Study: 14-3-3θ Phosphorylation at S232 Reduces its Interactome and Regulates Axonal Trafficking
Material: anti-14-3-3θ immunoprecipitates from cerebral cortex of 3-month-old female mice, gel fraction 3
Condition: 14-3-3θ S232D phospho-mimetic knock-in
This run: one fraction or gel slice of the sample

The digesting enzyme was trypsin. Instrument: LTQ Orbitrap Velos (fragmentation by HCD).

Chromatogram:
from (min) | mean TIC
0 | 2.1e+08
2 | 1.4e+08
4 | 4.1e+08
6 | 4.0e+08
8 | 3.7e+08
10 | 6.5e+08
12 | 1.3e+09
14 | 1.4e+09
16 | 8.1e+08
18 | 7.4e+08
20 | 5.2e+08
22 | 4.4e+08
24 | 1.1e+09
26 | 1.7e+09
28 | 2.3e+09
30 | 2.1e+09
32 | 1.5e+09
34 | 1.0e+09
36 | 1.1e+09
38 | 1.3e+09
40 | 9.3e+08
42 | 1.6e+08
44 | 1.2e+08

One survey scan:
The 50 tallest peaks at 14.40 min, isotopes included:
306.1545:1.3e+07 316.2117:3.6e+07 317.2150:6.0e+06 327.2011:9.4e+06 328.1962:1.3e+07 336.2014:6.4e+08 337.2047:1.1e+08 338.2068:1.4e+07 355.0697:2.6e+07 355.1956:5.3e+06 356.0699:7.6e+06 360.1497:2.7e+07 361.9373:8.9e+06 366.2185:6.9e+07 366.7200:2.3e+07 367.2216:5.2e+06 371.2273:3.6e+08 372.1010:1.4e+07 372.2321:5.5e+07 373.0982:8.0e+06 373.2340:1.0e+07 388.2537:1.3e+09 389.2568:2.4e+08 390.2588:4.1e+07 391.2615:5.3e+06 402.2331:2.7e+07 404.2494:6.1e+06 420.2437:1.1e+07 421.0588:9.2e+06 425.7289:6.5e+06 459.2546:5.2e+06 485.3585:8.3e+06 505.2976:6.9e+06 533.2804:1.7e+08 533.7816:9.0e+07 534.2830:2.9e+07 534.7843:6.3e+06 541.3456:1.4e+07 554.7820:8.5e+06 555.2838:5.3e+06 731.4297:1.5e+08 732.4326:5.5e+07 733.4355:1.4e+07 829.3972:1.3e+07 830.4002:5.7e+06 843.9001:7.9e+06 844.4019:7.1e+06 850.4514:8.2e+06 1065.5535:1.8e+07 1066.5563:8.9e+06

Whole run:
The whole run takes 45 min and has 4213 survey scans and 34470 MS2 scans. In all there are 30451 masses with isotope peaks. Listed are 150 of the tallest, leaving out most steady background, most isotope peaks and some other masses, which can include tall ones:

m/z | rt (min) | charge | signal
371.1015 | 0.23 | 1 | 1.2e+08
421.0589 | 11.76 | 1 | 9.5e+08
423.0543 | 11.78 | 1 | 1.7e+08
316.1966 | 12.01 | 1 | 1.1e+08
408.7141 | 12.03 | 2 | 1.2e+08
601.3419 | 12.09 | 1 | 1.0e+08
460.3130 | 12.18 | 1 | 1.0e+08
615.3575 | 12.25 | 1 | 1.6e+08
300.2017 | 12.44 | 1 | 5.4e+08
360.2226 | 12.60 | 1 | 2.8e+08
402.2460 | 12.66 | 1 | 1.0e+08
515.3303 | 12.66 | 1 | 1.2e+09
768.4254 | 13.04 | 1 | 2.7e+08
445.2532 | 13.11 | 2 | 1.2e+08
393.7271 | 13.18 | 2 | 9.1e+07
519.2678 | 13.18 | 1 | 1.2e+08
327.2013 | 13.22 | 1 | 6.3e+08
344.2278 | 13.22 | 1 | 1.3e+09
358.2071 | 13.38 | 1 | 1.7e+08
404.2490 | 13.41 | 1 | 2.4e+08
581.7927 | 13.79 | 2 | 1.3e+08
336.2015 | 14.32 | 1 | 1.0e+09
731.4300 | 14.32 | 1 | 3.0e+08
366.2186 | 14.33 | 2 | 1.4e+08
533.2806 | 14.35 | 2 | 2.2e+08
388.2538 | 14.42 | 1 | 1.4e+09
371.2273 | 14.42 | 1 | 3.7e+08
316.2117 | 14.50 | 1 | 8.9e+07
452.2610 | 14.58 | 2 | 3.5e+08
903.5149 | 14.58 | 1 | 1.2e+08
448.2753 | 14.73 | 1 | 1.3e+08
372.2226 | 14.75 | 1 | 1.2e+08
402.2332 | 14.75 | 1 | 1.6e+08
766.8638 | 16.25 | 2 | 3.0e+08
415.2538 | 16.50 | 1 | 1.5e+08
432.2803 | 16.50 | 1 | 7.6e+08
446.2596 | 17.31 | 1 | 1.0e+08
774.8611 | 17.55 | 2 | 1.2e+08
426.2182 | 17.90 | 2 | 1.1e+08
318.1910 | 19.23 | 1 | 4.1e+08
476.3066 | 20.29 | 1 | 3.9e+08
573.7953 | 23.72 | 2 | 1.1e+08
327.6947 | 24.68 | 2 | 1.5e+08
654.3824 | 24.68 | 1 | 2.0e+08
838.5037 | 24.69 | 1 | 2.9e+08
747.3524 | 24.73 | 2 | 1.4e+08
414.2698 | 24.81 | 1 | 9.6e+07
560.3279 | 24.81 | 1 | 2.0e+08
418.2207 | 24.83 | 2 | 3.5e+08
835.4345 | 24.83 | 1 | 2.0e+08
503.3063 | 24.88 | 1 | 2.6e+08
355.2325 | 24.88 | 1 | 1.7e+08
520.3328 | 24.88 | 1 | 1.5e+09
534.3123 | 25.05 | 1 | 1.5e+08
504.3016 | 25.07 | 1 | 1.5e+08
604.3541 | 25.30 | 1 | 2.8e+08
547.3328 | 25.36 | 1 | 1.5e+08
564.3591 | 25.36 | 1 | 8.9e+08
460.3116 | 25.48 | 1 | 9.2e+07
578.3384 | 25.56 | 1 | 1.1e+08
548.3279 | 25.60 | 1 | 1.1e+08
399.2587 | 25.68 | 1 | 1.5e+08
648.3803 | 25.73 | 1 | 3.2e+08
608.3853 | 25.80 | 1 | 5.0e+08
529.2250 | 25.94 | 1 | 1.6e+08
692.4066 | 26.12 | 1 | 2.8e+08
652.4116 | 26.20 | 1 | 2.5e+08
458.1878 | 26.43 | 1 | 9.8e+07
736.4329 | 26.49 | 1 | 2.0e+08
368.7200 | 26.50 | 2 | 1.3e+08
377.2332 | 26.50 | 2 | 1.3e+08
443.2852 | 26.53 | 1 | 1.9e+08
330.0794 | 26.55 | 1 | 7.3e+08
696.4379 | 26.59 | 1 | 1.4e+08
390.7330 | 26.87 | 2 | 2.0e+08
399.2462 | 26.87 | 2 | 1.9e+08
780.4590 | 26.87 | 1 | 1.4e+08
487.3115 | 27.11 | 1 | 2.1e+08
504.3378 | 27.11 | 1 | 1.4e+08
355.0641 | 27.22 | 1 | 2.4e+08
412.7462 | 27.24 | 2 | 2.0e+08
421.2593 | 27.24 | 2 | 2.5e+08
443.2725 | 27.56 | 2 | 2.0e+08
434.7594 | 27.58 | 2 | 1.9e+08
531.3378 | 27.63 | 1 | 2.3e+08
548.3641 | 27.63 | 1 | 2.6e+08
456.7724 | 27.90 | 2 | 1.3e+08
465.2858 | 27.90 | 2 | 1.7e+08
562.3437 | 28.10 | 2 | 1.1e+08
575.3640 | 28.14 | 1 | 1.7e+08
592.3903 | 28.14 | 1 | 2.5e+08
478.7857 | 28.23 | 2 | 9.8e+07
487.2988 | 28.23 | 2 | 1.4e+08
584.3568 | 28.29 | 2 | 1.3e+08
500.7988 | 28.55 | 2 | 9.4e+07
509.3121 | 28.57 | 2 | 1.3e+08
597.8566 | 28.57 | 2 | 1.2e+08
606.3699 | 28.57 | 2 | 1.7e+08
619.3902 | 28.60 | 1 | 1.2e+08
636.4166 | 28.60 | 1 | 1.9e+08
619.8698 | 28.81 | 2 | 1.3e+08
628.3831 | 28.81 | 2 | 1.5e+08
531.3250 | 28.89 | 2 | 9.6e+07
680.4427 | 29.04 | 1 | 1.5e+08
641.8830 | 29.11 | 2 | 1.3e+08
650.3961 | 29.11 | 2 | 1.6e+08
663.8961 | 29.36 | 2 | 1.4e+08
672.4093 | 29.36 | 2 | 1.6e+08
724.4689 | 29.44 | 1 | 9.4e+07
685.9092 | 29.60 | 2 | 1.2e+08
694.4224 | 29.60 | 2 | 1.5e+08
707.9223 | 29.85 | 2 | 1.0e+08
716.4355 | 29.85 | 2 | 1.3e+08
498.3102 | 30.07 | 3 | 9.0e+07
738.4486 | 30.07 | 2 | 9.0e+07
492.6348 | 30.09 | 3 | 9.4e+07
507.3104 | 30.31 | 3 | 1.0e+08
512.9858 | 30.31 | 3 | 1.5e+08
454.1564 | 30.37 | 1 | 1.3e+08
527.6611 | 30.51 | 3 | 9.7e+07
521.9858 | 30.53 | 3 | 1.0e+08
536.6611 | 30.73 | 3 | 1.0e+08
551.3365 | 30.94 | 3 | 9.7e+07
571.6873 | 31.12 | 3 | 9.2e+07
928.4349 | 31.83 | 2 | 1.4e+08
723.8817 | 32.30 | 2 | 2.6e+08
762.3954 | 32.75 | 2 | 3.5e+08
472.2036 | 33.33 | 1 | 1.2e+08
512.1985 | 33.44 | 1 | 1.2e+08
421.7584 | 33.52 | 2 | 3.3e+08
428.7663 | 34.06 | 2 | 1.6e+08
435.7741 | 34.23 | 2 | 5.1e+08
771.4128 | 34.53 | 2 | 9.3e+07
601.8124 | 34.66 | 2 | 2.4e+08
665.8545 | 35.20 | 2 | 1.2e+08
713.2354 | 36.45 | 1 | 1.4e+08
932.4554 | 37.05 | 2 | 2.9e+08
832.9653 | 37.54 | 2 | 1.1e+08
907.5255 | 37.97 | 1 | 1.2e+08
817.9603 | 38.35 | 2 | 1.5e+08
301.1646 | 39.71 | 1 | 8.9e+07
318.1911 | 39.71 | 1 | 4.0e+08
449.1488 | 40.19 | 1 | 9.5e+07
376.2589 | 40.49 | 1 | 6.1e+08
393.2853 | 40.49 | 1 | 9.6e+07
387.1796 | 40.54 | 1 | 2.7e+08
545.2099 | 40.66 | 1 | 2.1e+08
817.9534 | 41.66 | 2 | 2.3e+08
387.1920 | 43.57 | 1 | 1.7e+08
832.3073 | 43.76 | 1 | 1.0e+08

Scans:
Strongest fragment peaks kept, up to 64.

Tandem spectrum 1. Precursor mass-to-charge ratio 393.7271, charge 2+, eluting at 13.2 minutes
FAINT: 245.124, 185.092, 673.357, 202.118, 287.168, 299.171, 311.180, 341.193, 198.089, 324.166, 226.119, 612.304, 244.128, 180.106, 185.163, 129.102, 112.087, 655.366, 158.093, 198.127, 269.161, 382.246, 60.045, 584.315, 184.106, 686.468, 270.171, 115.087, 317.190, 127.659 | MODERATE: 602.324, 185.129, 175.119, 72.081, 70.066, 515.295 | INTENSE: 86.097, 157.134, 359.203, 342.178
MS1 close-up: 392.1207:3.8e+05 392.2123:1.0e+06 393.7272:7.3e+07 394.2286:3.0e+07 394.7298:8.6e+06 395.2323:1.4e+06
Shortlist:
* LASGVP[+15.9949]AR - 70%
* another sequence or form - 30%
Source protein: a variant or close relative of If kappa light chain (Igkc, A2NHM3), if the peptide is right
Peak assignments:
m/z 175.119: y1
m/z 359.203: y3
m/z 515.295: y5
m/z 602.324: y6
m/z 673.357: y7
m/z 185.129: b2
m/z 158.093: y1-NH3
m/z 341.193: y3-H2O
m/z 342.178: y3-NH3
m/z 584.315: y6-H2O
m/z 157.134: a2
m/z 185.092: int P[+15.9949]A
m/z 226.119: int SGV-H2O
m/z 244.128: int SGV
m/z 60.045: imm S
m/z 70.066: imm P
m/z 72.081: imm V
m/z 86.097: imm L/I
m/z 112.087: imm R-NH3

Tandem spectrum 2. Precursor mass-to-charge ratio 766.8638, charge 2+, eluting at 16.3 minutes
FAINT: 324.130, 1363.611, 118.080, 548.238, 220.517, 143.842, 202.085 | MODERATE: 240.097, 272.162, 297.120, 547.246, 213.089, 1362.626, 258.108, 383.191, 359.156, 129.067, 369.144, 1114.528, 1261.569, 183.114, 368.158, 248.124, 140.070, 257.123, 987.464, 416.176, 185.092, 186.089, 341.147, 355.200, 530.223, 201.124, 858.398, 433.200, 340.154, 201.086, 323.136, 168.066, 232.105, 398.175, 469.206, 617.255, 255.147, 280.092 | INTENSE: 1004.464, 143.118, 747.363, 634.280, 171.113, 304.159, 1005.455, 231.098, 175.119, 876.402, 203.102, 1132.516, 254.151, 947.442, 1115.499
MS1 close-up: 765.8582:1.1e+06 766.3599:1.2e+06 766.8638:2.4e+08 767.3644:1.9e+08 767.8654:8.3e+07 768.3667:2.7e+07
Shortlist:
* AVTEQGAELSNEER - 99%
Source protein: 14-3-3 protein theta (Ywhaq, P68254)
Peak assignments:
m/z 175.119: y1
m/z 304.159: y2
m/z 433.200: y3
m/z 547.246: y4
m/z 634.280: y5
m/z 747.363: y6
m/z 876.402: y7
m/z 947.442: y8
m/z 1004.464: y9
m/z 1132.516: y10
m/z 1261.569: y11
m/z 1362.626: y12
m/z 171.113: b2
m/z 272.162: b3
m/z 416.176: y3-NH3
m/z 530.223: y4-NH3
m/z 617.255: y5-NH3
m/z 858.398: y7-H2O
m/z 1114.528: y10-H2O
m/z 1115.499: y10-NH3
m/z 254.151: b3-H2O
m/z 383.191: b4-H2O
m/z 143.118: a2
m/z 129.067: int GA
m/z 183.114: int VT-H2O
m/z 186.089: int QG
m/z 201.086: int AE
m/z 201.124: int VT
m/z 203.102: int TE-CO
m/z 213.089: int TE-H2O
m/z 231.098: int TE
m/z 240.097: int EQ-H2O
m/z 257.123: int QGA
m/z 258.108: int EQ
m/z 341.147: int TEQ-H2O
m/z 359.156: int TEQ

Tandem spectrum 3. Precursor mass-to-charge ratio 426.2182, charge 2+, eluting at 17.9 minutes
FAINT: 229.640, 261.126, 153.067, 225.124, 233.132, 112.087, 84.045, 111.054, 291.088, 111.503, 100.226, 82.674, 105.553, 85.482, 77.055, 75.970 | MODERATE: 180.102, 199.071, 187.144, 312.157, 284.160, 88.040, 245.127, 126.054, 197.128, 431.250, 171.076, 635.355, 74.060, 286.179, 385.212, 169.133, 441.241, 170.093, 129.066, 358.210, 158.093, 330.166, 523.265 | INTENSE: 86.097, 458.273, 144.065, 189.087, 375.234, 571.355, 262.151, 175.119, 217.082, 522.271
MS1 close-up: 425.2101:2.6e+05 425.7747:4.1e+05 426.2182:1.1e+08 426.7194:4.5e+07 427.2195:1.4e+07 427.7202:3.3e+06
Shortlist:
* DTLM[+15.9949]ISR - 99%
Peak assignments:
m/z 175.119: y1
m/z 262.151: y2
m/z 375.234: y3
m/z 522.271: y4
m/z 635.355: y5
m/z 217.082: b2
m/z 330.166: b3
m/z 158.093: y1-NH3
m/z 245.127: y2-NH3
m/z 358.210: y3-NH3
m/z 458.273: y4-CH4SO
m/z 571.355: y5-CH4SO
m/z 199.071: b2-H2O
m/z 312.157: b3-H2O
m/z 88.040: a1
m/z 189.087: a2
m/z 233.132: int LM[+15.9949]-CO
m/z 261.126: int LM[+15.9949]
m/z 74.060: imm T
m/z 86.097: imm L/I
m/z 112.087: imm R-NH3

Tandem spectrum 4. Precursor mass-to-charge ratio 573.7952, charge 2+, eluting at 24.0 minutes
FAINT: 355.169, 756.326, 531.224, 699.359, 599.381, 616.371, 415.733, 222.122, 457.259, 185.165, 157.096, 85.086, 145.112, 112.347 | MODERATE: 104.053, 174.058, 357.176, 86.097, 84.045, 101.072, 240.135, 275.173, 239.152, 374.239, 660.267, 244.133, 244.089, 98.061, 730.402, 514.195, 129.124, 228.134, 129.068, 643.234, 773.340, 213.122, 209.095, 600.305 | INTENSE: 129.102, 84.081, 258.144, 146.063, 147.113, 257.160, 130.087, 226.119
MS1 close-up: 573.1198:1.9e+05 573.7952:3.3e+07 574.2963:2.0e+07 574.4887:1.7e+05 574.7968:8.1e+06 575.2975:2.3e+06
Shortlist:
* [+42.0106]-MDKNELVQK - 99%
Source protein: 14-3-3 protein zeta/delta (Ywhaz, P63101)
Peak assignments:
m/z 147.113: y1
m/z 275.173: y2
m/z 374.239: y3
m/z 616.371: y5
m/z 730.402: y6
m/z 174.058: b1
m/z 531.224: b4
m/z 660.267: b5
m/z 773.340: b6
m/z 129.102: y1-H2O
m/z 130.087: y1-NH3
m/z 257.160: y2-H2O
m/z 258.144: y2-NH3
m/z 514.195: b4-NH3
m/z 643.234: b5-NH3
m/z 756.326: b6-NH3
m/z 146.063: a1
m/z 228.134: int VQ
m/z 357.176: int NEL
m/z 84.045: imm E-H2O
m/z 84.081: imm K-NH3
m/z 86.097: imm L/I
m/z 101.072: imm Q
m/z 104.053: imm M
m/z 85.086: imm K-NH3 M+1

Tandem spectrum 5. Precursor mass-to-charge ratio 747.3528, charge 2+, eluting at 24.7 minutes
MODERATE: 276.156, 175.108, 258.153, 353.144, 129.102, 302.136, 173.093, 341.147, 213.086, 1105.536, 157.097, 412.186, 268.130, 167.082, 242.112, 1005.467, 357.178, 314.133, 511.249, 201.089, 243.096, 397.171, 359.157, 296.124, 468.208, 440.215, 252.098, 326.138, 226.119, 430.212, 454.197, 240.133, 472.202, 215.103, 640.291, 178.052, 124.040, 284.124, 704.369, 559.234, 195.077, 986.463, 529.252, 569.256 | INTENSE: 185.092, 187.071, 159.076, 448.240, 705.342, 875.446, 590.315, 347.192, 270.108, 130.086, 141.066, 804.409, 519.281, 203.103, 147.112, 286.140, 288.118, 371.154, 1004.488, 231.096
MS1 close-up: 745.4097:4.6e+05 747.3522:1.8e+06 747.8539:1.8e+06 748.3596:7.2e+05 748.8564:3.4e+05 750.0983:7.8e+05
Shortlist:
* GETTTEAVDAATAEK - 99%
Source protein: Immunoglobulin G-binding protein G (spg, P06654, Streptococcus sp.), a common contaminant
Peak assignments:
m/z 147.112: y1
m/z 276.156: y2
m/z 347.192: y3
m/z 448.240: y4
m/z 519.281: y5
m/z 590.315: y6
m/z 705.342: y7
m/z 804.409: y8
m/z 875.446: y9
m/z 1004.488: y10
m/z 1105.536: y11
m/z 187.071: b2
m/z 288.118: b3
m/z 129.102: y1-H2O
m/z 130.086: y1-NH3
m/z 270.108: b3-H2O
m/z 371.154: b4-H2O
m/z 472.202: b5-H2O
m/z 159.076: a2
m/z 173.093: int AT
m/z 175.108: int TT-CO
m/z 185.092: int TT-H2O
m/z 201.089: int EA
m/z 203.103: int TT
m/z 213.086: int ET-H2O
m/z 215.103: int VD
m/z 231.096: int ET
m/z 284.124: int TEA-H2O
m/z 286.140: int AVD
m/z 302.136: int TEA
m/z 357.178: int AVDA
m/z 359.157: int DAAT

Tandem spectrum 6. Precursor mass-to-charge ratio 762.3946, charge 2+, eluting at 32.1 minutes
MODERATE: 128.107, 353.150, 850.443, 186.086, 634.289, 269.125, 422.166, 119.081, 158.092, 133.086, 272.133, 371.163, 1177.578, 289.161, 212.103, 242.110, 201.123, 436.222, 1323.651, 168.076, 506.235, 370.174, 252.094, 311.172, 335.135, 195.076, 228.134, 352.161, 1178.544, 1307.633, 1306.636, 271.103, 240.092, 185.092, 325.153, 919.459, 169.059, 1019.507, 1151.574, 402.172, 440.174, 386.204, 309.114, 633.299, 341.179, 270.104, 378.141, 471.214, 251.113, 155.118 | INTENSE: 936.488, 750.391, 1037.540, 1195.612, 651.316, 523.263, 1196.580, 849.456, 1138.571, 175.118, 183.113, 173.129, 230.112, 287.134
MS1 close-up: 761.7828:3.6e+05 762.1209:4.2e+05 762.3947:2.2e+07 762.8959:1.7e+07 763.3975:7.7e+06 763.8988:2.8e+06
Shortlist:
* VTQGTTSVVQSFNR - 99%
Peak assignments:
m/z 175.118: y1
m/z 289.161: y2
m/z 436.222: y3
m/z 523.263: y4
m/z 651.316: y5
m/z 750.391: y6
m/z 849.456: y7
m/z 936.488: y8
m/z 1037.540: y9
m/z 1138.571: y10
m/z 1195.612: y11
m/z 1323.651: y12
m/z 201.123: b2
m/z 386.204: b4
m/z 158.092: y1-NH3
m/z 272.133: y2-NH3
m/z 506.235: y4-NH3
m/z 633.299: y5-H2O
m/z 634.289: y5-NH3
m/z 919.459: y8-NH3
m/z 1019.507: y9-H2O
m/z 1177.578: y11-H2O
m/z 1306.636: y12-NH3
m/z 183.113: b2-H2O
m/z 311.172: b3-H2O
m/z 173.129: a2
m/z 186.086: int QG
m/z 212.103: int TQ-H2O
m/z 228.134: int VQ
m/z 230.112: int TQ
m/z 269.125: int TQG-H2O
m/z 287.134: int TQG
m/z 1307.633: y12-NH3 M+1

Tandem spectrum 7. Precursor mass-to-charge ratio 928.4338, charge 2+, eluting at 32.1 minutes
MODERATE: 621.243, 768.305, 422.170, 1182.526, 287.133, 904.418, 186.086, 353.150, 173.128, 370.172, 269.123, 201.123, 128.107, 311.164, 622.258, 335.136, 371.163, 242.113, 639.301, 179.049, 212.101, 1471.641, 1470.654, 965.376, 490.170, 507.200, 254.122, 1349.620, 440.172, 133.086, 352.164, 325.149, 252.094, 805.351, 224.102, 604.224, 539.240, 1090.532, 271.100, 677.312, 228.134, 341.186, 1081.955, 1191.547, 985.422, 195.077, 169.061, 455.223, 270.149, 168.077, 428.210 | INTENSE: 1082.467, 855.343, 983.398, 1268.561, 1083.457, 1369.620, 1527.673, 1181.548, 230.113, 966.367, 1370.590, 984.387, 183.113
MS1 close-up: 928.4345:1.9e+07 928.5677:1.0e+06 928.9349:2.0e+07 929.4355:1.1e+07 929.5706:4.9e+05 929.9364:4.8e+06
Compared with scan 6, this peptide measures about 332.08 Da heavier. Shared peaks include scan 6's b2. Moved by the same mass: that scan's y1 to 507.200 (y4 here), y2 to 621.243 (y5 here), y3 to 768.305 (y6 here), y4 to 855.343 (y7 here), y5 to 983.398 (y8 here).
Shortlist:
* VTQGTTSVVQSFNRGDC[+57.0215] - 99%
Peak assignments:
m/z 179.049: y1
m/z 507.200: y4
m/z 621.243: y5
m/z 768.305: y6
m/z 855.343: y7
m/z 983.398: y8
m/z 1082.467: y9
m/z 1181.548: y10
m/z 1268.561: y11
m/z 1369.620: y12
m/z 1470.654: y13
m/z 1527.673: y14
m/z 201.123: b2
m/z 490.170: y4-NH3
m/z 604.224: y5-NH3
m/z 965.376: y8-H2O
m/z 966.367: y8-NH3
m/z 183.113: b2-H2O
m/z 173.128: a2
m/z 186.086: int QG
m/z 212.101: int TQ-H2O
m/z 228.134: int VQ
m/z 230.113: int TQ
m/z 269.123: int TQG-H2O
m/z 287.133: int TQG

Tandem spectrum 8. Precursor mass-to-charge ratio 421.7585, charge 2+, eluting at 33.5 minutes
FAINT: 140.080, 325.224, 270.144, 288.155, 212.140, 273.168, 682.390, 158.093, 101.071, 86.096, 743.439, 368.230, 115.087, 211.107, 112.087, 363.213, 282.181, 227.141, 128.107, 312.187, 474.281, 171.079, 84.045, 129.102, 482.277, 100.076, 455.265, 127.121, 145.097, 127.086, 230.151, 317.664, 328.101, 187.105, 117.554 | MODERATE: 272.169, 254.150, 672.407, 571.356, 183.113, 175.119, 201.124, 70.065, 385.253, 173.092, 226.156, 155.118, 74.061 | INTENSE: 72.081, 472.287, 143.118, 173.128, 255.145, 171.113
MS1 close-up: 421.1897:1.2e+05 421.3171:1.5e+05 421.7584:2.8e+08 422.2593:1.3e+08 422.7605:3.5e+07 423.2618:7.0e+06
Shortlist:
* VATVSLPR - 99%
Source protein: Trypsin (P00761, Sus scrofa), a common contaminant
Peak assignments:
m/z 175.119: y1
m/z 272.169: y2
m/z 385.253: y3
m/z 472.287: y4
m/z 672.407: y6
m/z 743.439: y7
m/z 171.113: b2
m/z 571.356: b6
m/z 158.093: y1-NH3
m/z 255.145: y2-NH3
m/z 368.230: y3-NH3
m/z 455.265: y4-NH3
m/z 363.213: y7-H2O++
m/z 254.150: b3-H2O
m/z 143.118: a2
m/z 145.097: int AT-CO
m/z 173.092: int AT
m/z 173.128: int TV-CO
m/z 183.113: int TV-H2O
m/z 201.124: int TV
m/z 270.144: int TVS-H2O
m/z 288.155: int TVS
m/z 70.065: imm P
m/z 72.081: imm V
m/z 74.061: imm T
m/z 86.096: imm L/I
m/z 112.087: imm R-NH3

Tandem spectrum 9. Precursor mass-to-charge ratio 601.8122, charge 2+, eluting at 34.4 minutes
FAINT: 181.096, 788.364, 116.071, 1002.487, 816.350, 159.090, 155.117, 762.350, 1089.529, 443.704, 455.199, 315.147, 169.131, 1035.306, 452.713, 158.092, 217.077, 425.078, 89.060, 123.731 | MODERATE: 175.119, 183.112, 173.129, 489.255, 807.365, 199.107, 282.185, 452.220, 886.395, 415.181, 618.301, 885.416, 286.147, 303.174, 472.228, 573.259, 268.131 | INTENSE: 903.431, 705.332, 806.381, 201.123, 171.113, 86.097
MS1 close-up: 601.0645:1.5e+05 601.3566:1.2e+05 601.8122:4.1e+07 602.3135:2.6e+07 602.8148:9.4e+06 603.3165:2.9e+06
Shortlist:
* LSVPTSEWQR - 99%
Peak assignments:
m/z 175.119: y1
m/z 303.174: y2
m/z 489.255: y3
m/z 618.301: y4
m/z 705.332: y5
m/z 806.381: y6
m/z 903.431: y7
m/z 452.220: y7++
m/z 1002.487: y8
m/z 1089.529: y9
m/z 201.123: b2
m/z 158.092: y1-NH3
m/z 286.147: y2-NH3
m/z 472.228: y3-NH3
m/z 788.364: y6-H2O
m/z 885.416: y7-H2O
m/z 886.395: y7-NH3
m/z 443.704: y7-NH3++
m/z 183.112: b2-H2O
m/z 282.185: b3-H2O
m/z 173.129: a2
m/z 171.113: int PT-CO
m/z 181.096: int PT-H2O
m/z 199.107: int PT
m/z 315.147: int WQ
m/z 415.181: int PTSE
m/z 86.097: imm L/I
m/z 159.090: imm W

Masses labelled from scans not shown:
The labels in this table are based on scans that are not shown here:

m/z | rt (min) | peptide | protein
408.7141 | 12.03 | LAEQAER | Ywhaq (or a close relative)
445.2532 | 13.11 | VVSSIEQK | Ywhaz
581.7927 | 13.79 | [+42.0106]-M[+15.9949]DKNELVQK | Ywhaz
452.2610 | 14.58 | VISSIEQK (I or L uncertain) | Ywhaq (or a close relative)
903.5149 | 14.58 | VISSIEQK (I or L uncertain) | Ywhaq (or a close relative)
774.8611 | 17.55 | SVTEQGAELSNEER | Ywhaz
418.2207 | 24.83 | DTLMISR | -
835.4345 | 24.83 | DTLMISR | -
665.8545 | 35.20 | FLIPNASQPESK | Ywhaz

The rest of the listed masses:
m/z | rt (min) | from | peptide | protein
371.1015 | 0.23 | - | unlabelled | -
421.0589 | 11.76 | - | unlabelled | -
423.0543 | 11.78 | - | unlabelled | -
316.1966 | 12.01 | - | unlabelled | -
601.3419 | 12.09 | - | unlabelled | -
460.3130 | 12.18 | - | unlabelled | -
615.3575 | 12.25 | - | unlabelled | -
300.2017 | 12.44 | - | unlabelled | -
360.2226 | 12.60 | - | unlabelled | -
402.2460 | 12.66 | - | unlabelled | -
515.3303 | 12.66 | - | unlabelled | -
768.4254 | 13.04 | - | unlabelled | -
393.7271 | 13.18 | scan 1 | LASGVP[+15.9949]AR (uncertain) | a variant or close relative of Igkc, if the peptide is right
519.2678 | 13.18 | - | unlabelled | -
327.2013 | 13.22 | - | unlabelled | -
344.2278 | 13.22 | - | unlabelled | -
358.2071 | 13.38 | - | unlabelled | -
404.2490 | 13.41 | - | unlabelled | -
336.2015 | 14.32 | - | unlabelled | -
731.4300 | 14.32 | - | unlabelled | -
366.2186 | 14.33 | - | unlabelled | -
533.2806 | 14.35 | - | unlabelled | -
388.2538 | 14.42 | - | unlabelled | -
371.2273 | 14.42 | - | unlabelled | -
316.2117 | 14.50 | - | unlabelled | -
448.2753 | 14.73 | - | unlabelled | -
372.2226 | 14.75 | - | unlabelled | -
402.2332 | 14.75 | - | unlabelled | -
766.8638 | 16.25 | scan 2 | AVTEQGAELSNEER | Ywhaq
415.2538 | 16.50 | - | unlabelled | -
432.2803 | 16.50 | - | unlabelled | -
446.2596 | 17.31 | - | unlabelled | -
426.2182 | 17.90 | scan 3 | DTLM[+15.9949]ISR | -
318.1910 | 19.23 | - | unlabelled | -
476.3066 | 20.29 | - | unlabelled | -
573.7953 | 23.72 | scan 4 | [+42.0106]-MDKNELVQK | Ywhaz
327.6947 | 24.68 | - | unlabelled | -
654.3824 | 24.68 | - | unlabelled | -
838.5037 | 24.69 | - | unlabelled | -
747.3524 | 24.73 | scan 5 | GETTTEAVDAATAEK | spg of Streptococcus sp., a contaminant
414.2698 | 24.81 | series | likely a PEG-type polymer or detergent, in a series with steps of C2H4O | -
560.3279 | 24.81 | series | likely a PEG-type polymer or detergent, in a series with steps of C2H4O | -
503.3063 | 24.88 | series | likely a PEG-type polymer or detergent, in a series with steps of C2H4O | -
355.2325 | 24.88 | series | likely a PEG-type polymer or detergent, in a series with steps of C2H4O | -
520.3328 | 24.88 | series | likely a PEG-type polymer or detergent, in a series with steps of C2H4O | -
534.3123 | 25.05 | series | likely a PEG-type polymer or detergent, in a series with steps of C2H4O | -
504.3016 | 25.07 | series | likely a PEG-type polymer or detergent, in a series with steps of C2H4O | -
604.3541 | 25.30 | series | likely a PEG-type polymer or detergent, in a series with steps of C2H4O | -
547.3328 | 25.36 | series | likely a PEG-type polymer or detergent, in a series with steps of C2H4O | -
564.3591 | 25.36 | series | likely a PEG-type polymer or detergent, in a series with steps of C2H4O | -
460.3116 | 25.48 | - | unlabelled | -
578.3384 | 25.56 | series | likely a PEG-type polymer or detergent, in a series with steps of C2H4O | -
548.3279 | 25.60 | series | likely a PEG-type polymer or detergent, in a series with steps of C2H4O | -
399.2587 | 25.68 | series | likely a PEG-type polymer or detergent, in a series with steps of C2H4O | -
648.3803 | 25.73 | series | likely a PEG-type polymer or detergent, in a series with steps of C2H4O | -
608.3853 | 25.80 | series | likely a PEG-type polymer or detergent, in a series with steps of C2H4O | -
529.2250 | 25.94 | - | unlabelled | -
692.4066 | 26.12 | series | likely a PEG-type polymer or detergent, in a series with steps of C2H4O | -
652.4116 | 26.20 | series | likely a PEG-type polymer or detergent, in a series with steps of C2H4O | -
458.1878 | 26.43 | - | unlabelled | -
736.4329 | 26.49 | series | likely a PEG-type polymer or detergent, in a series with steps of C2H4O | -
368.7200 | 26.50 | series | likely a PEG-type polymer or detergent, in a series with steps of C2H4O | -
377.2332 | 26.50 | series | likely a PEG-type polymer or detergent, in a series with steps of C2H4O | -
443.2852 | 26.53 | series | likely a PEG-type polymer or detergent, in a series with steps of C2H4O | -
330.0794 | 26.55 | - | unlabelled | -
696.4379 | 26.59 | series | likely a PEG-type polymer or detergent, in a series with steps of C2H4O | -
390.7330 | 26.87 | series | likely a PEG-type polymer or detergent, in a series with steps of C2H4O | -
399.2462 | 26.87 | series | likely a PEG-type polymer or detergent, in a series with steps of C2H4O | -
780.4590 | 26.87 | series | likely a PEG-type polymer or detergent, in a series with steps of C2H4O | -
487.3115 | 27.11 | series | likely a PEG-type polymer or detergent, in a series with steps of C2H4O | -
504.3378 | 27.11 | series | likely a PEG-type polymer or detergent, in a series with steps of C2H4O | -
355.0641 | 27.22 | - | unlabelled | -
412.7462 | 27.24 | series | likely a PEG-type polymer or detergent, in a series with steps of C2H4O | -
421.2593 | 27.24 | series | likely a PEG-type polymer or detergent, in a series with steps of C2H4O | -
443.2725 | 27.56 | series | likely a PEG-type polymer or detergent, in a series with steps of C2H4O | -
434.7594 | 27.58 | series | likely a PEG-type polymer or detergent, in a series with steps of C2H4O | -
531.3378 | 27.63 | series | likely a PEG-type polymer or detergent, in a series with steps of C2H4O | -
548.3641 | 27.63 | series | likely a PEG-type polymer or detergent, in a series with steps of C2H4O | -
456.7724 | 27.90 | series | likely a PEG-type polymer or detergent, in a series with steps of C2H4O | -
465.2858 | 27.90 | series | likely a PEG-type polymer or detergent, in a series with steps of C2H4O | -
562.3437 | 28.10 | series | likely a PEG-type polymer or detergent, in a series with steps of C2H4O | -
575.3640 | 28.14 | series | likely a PEG-type polymer or detergent, in a series with steps of C2H4O | -
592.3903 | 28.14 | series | likely a PEG-type polymer or detergent, in a series with steps of C2H4O | -
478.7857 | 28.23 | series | likely a PEG-type polymer or detergent, in a series with steps of C2H4O | -
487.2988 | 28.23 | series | likely a PEG-type polymer or detergent, in a series with steps of C2H4O | -
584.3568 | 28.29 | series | likely a PEG-type polymer or detergent, in a series with steps of C2H4O | -
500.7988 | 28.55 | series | likely a PEG-type polymer or detergent, in a series with steps of C2H4O | -
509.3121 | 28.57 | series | likely a PEG-type polymer or detergent, in a series with steps of C2H4O | -
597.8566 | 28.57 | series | likely a PEG-type polymer or detergent, in a series with steps of C2H4O | -
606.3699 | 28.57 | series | likely a PEG-type polymer or detergent, in a series with steps of C2H4O | -
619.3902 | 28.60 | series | likely a PEG-type polymer or detergent, in a series with steps of C2H4O | -
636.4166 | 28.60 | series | likely a PEG-type polymer or detergent, in a series with steps of C2H4O | -
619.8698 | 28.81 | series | likely a PEG-type polymer or detergent, in a series with steps of C2H4O | -
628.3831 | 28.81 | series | likely a PEG-type polymer or detergent, in a series with steps of C2H4O | -
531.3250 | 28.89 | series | likely a PEG-type polymer or detergent, in a series with steps of C2H4O | -
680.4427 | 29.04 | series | likely a PEG-type polymer or detergent, in a series with steps of C2H4O | -
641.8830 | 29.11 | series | likely a PEG-type polymer or detergent, in a series with steps of C2H4O | -
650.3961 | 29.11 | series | likely a PEG-type polymer or detergent, in a series with steps of C2H4O | -
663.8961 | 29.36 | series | likely a PEG-type polymer or detergent, in a series with steps of C2H4O | -
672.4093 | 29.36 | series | likely a PEG-type polymer or detergent, in a series with steps of C2H4O | -
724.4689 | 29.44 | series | likely a PEG-type polymer or detergent, in a series with steps of C2H4O | -
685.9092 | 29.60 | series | likely a PEG-type polymer or detergent, in a series with steps of C2H4O | -
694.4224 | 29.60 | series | likely a PEG-type polymer or detergent, in a series with steps of C2H4O | -
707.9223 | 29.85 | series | likely a PEG-type polymer or detergent, in a series with steps of C2H4O | -
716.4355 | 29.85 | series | likely a PEG-type polymer or detergent, in a series with steps of C2H4O | -
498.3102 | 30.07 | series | likely a PEG-type polymer or detergent, in a series with steps of C2H4O | -
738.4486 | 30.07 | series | likely a PEG-type polymer or detergent, in a series with steps of C2H4O | -
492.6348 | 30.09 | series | likely a PEG-type polymer or detergent, in a series with steps of C2H4O | -
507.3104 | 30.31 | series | likely a PEG-type polymer or detergent, in a series with steps of C2H4O | -
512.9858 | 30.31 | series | likely a PEG-type polymer or detergent, in a series with steps of C2H4O | -
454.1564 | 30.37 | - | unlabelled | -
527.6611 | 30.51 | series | likely a PEG-type polymer or detergent, in a series with steps of C2H4O | -
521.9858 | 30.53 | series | likely a PEG-type polymer or detergent, in a series with steps of C2H4O | -
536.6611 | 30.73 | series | likely a PEG-type polymer or detergent, in a series with steps of C2H4O | -
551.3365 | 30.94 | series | likely a PEG-type polymer or detergent, in a series with steps of C2H4O | -
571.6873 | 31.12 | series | likely a PEG-type polymer or detergent, in a series with steps of C2H4O | -
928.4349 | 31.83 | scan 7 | VTQGTTSVVQSFNRGDC[+57.0215] | -
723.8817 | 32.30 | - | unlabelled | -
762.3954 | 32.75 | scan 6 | VTQGTTSVVQSFNR | -
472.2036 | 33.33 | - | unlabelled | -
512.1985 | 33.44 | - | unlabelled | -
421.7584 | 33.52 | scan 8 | VATVSLPR | Trypsin (P00761) of Sus scrofa, a contaminant
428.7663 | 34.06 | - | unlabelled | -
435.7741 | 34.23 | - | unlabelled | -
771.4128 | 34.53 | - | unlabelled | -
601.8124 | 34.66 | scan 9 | LSVPTSEWQR | -
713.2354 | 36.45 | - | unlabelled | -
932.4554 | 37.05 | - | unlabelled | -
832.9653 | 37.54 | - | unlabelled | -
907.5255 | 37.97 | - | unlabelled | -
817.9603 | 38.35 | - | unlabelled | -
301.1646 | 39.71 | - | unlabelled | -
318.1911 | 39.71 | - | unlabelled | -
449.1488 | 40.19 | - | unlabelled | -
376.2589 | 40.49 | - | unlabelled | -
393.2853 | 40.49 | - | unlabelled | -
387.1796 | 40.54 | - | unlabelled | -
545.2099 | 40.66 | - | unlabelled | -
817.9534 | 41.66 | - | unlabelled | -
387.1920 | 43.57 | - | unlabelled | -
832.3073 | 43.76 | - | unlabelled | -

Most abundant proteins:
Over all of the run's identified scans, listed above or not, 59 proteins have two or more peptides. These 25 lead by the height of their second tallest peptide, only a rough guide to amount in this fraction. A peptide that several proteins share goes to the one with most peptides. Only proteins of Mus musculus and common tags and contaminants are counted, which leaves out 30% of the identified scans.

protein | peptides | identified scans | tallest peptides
14-3-3 protein theta (Ywhaq, P68254) | 42 | 444 | 3.5e+08 3.0e+08 1.8e+08
14-3-3 protein zeta/delta (Ywhaz, P63101) | 22 | 263 | 1.3e+08 1.2e+08 1.2e+08
Trypsin (P00761, Sus scrofa), a common contaminant | 23 | 118 | 3.3e+08 8.4e+07 7.2e+07
Immunoglobulin G-binding protein G (spg, P06654, Streptococcus sp.), a common contaminant | 18 | 90 | 1.4e+08 8.0e+07 5.7e+07
14-3-3 protein epsilon (Ywhae, P62259) | 11 | 35 | 5.6e+07 3.9e+07 4.6e+06
If kappa light chain (Igkc, A2NHM3) | 10 | 18 | 9.1e+07 2.7e+07 9.5e+06
Complement C1q subcomponent subunit C (C1qc, Q02105) | 7 | 45 | 2.7e+07 2.1e+07 1.8e+07
Complement C1q subcomponent subunit B (C1qb, P14106) | 5 | 21 | 2.6e+07 2.1e+07 1.5e+07
14-3-3 protein beta/alpha (Ywhab, Q9CQV8) | 11 | 67 | 1.8e+07 1.8e+07 1.4e+07
14-3-3 protein gamma (Ywhag, P61982) | 9 | 55 | 1.8e+07 1.1e+07 1.0e+07
Isoform 4 of Myelin basic protein (Mbp, P04370-4) | 12 | 48 | 1.7e+07 1.0e+07 8.6e+06
Complement C1q subcomponent subunit A (C1qa, P98086) | 8 | 33 | 1.7e+07 6.4e+06 6.1e+06
Keratin, type II cytoskeletal 1 (KRT1, P04264, Homo sapiens), a common contaminant | 16 | 32 | 5.4e+06 4.4e+06 3.1e+06
Tubulin alpha-1A chain (Tuba1a, P68369) (or a close relative) | 10 | 17 | 4.8e+06 4.2e+06 2.3e+06
14-3-3 protein eta (Ywhah, P68510) | 9 | 23 | 6.0e+06 3.7e+06 1.5e+06
ADP/ATP translocase 1 (Slc25a4, P48962) | 12 | 18 | 5.7e+06 3.1e+06 2.9e+06
Keratin, type I cytoskeletal 9 (KRT9, P35527, Homo sapiens), a common contaminant | 13 | 26 | 3.1e+06 3.0e+06 2.5e+06
Tubulin beta-2A chain (Tubb2a, Q7TMM9) (or a close relative) | 11 | 39 | 3.3e+06 2.5e+06 2.5e+06
Immunoglobulin heavy constant gamma 2B (Ighg2b, P01867) | 4 | 14 | 2.8e+06 2.4e+06 1.3e+06
Glyceraldehyde-3-phosphate dehydrogenase (Gapdh, P16858) | 10 | 30 | 7.0e+06 2.3e+06 2.2e+06
ATP synthase F(1) complex subunit gamma, mitochondrial (Atp5f1c, Q91VR2) | 4 | 8 | 4.5e+06 2.1e+06 1.4e+06
Keratin, type I cytoskeletal 10 (KRT10, P13645, Homo sapiens), a common contaminant | 12 | 23 | 6.8e+06 1.8e+06 1.7e+06
Myelin proteolipid protein (Plp1, P60202) | 2 | 4 | 2.7e+06 1.7e+06
Actin, cytoplasmic 2 (Actg1, P63260) (or a close relative) | 7 | 14 | 1.8e+06 1.6e+06 1.5e+06
Tubulin beta-4B chain (Tubb4b, P68372) (or a close relative) | 4 | 7 | 1.6e+06 1.2e+06 1.1e+06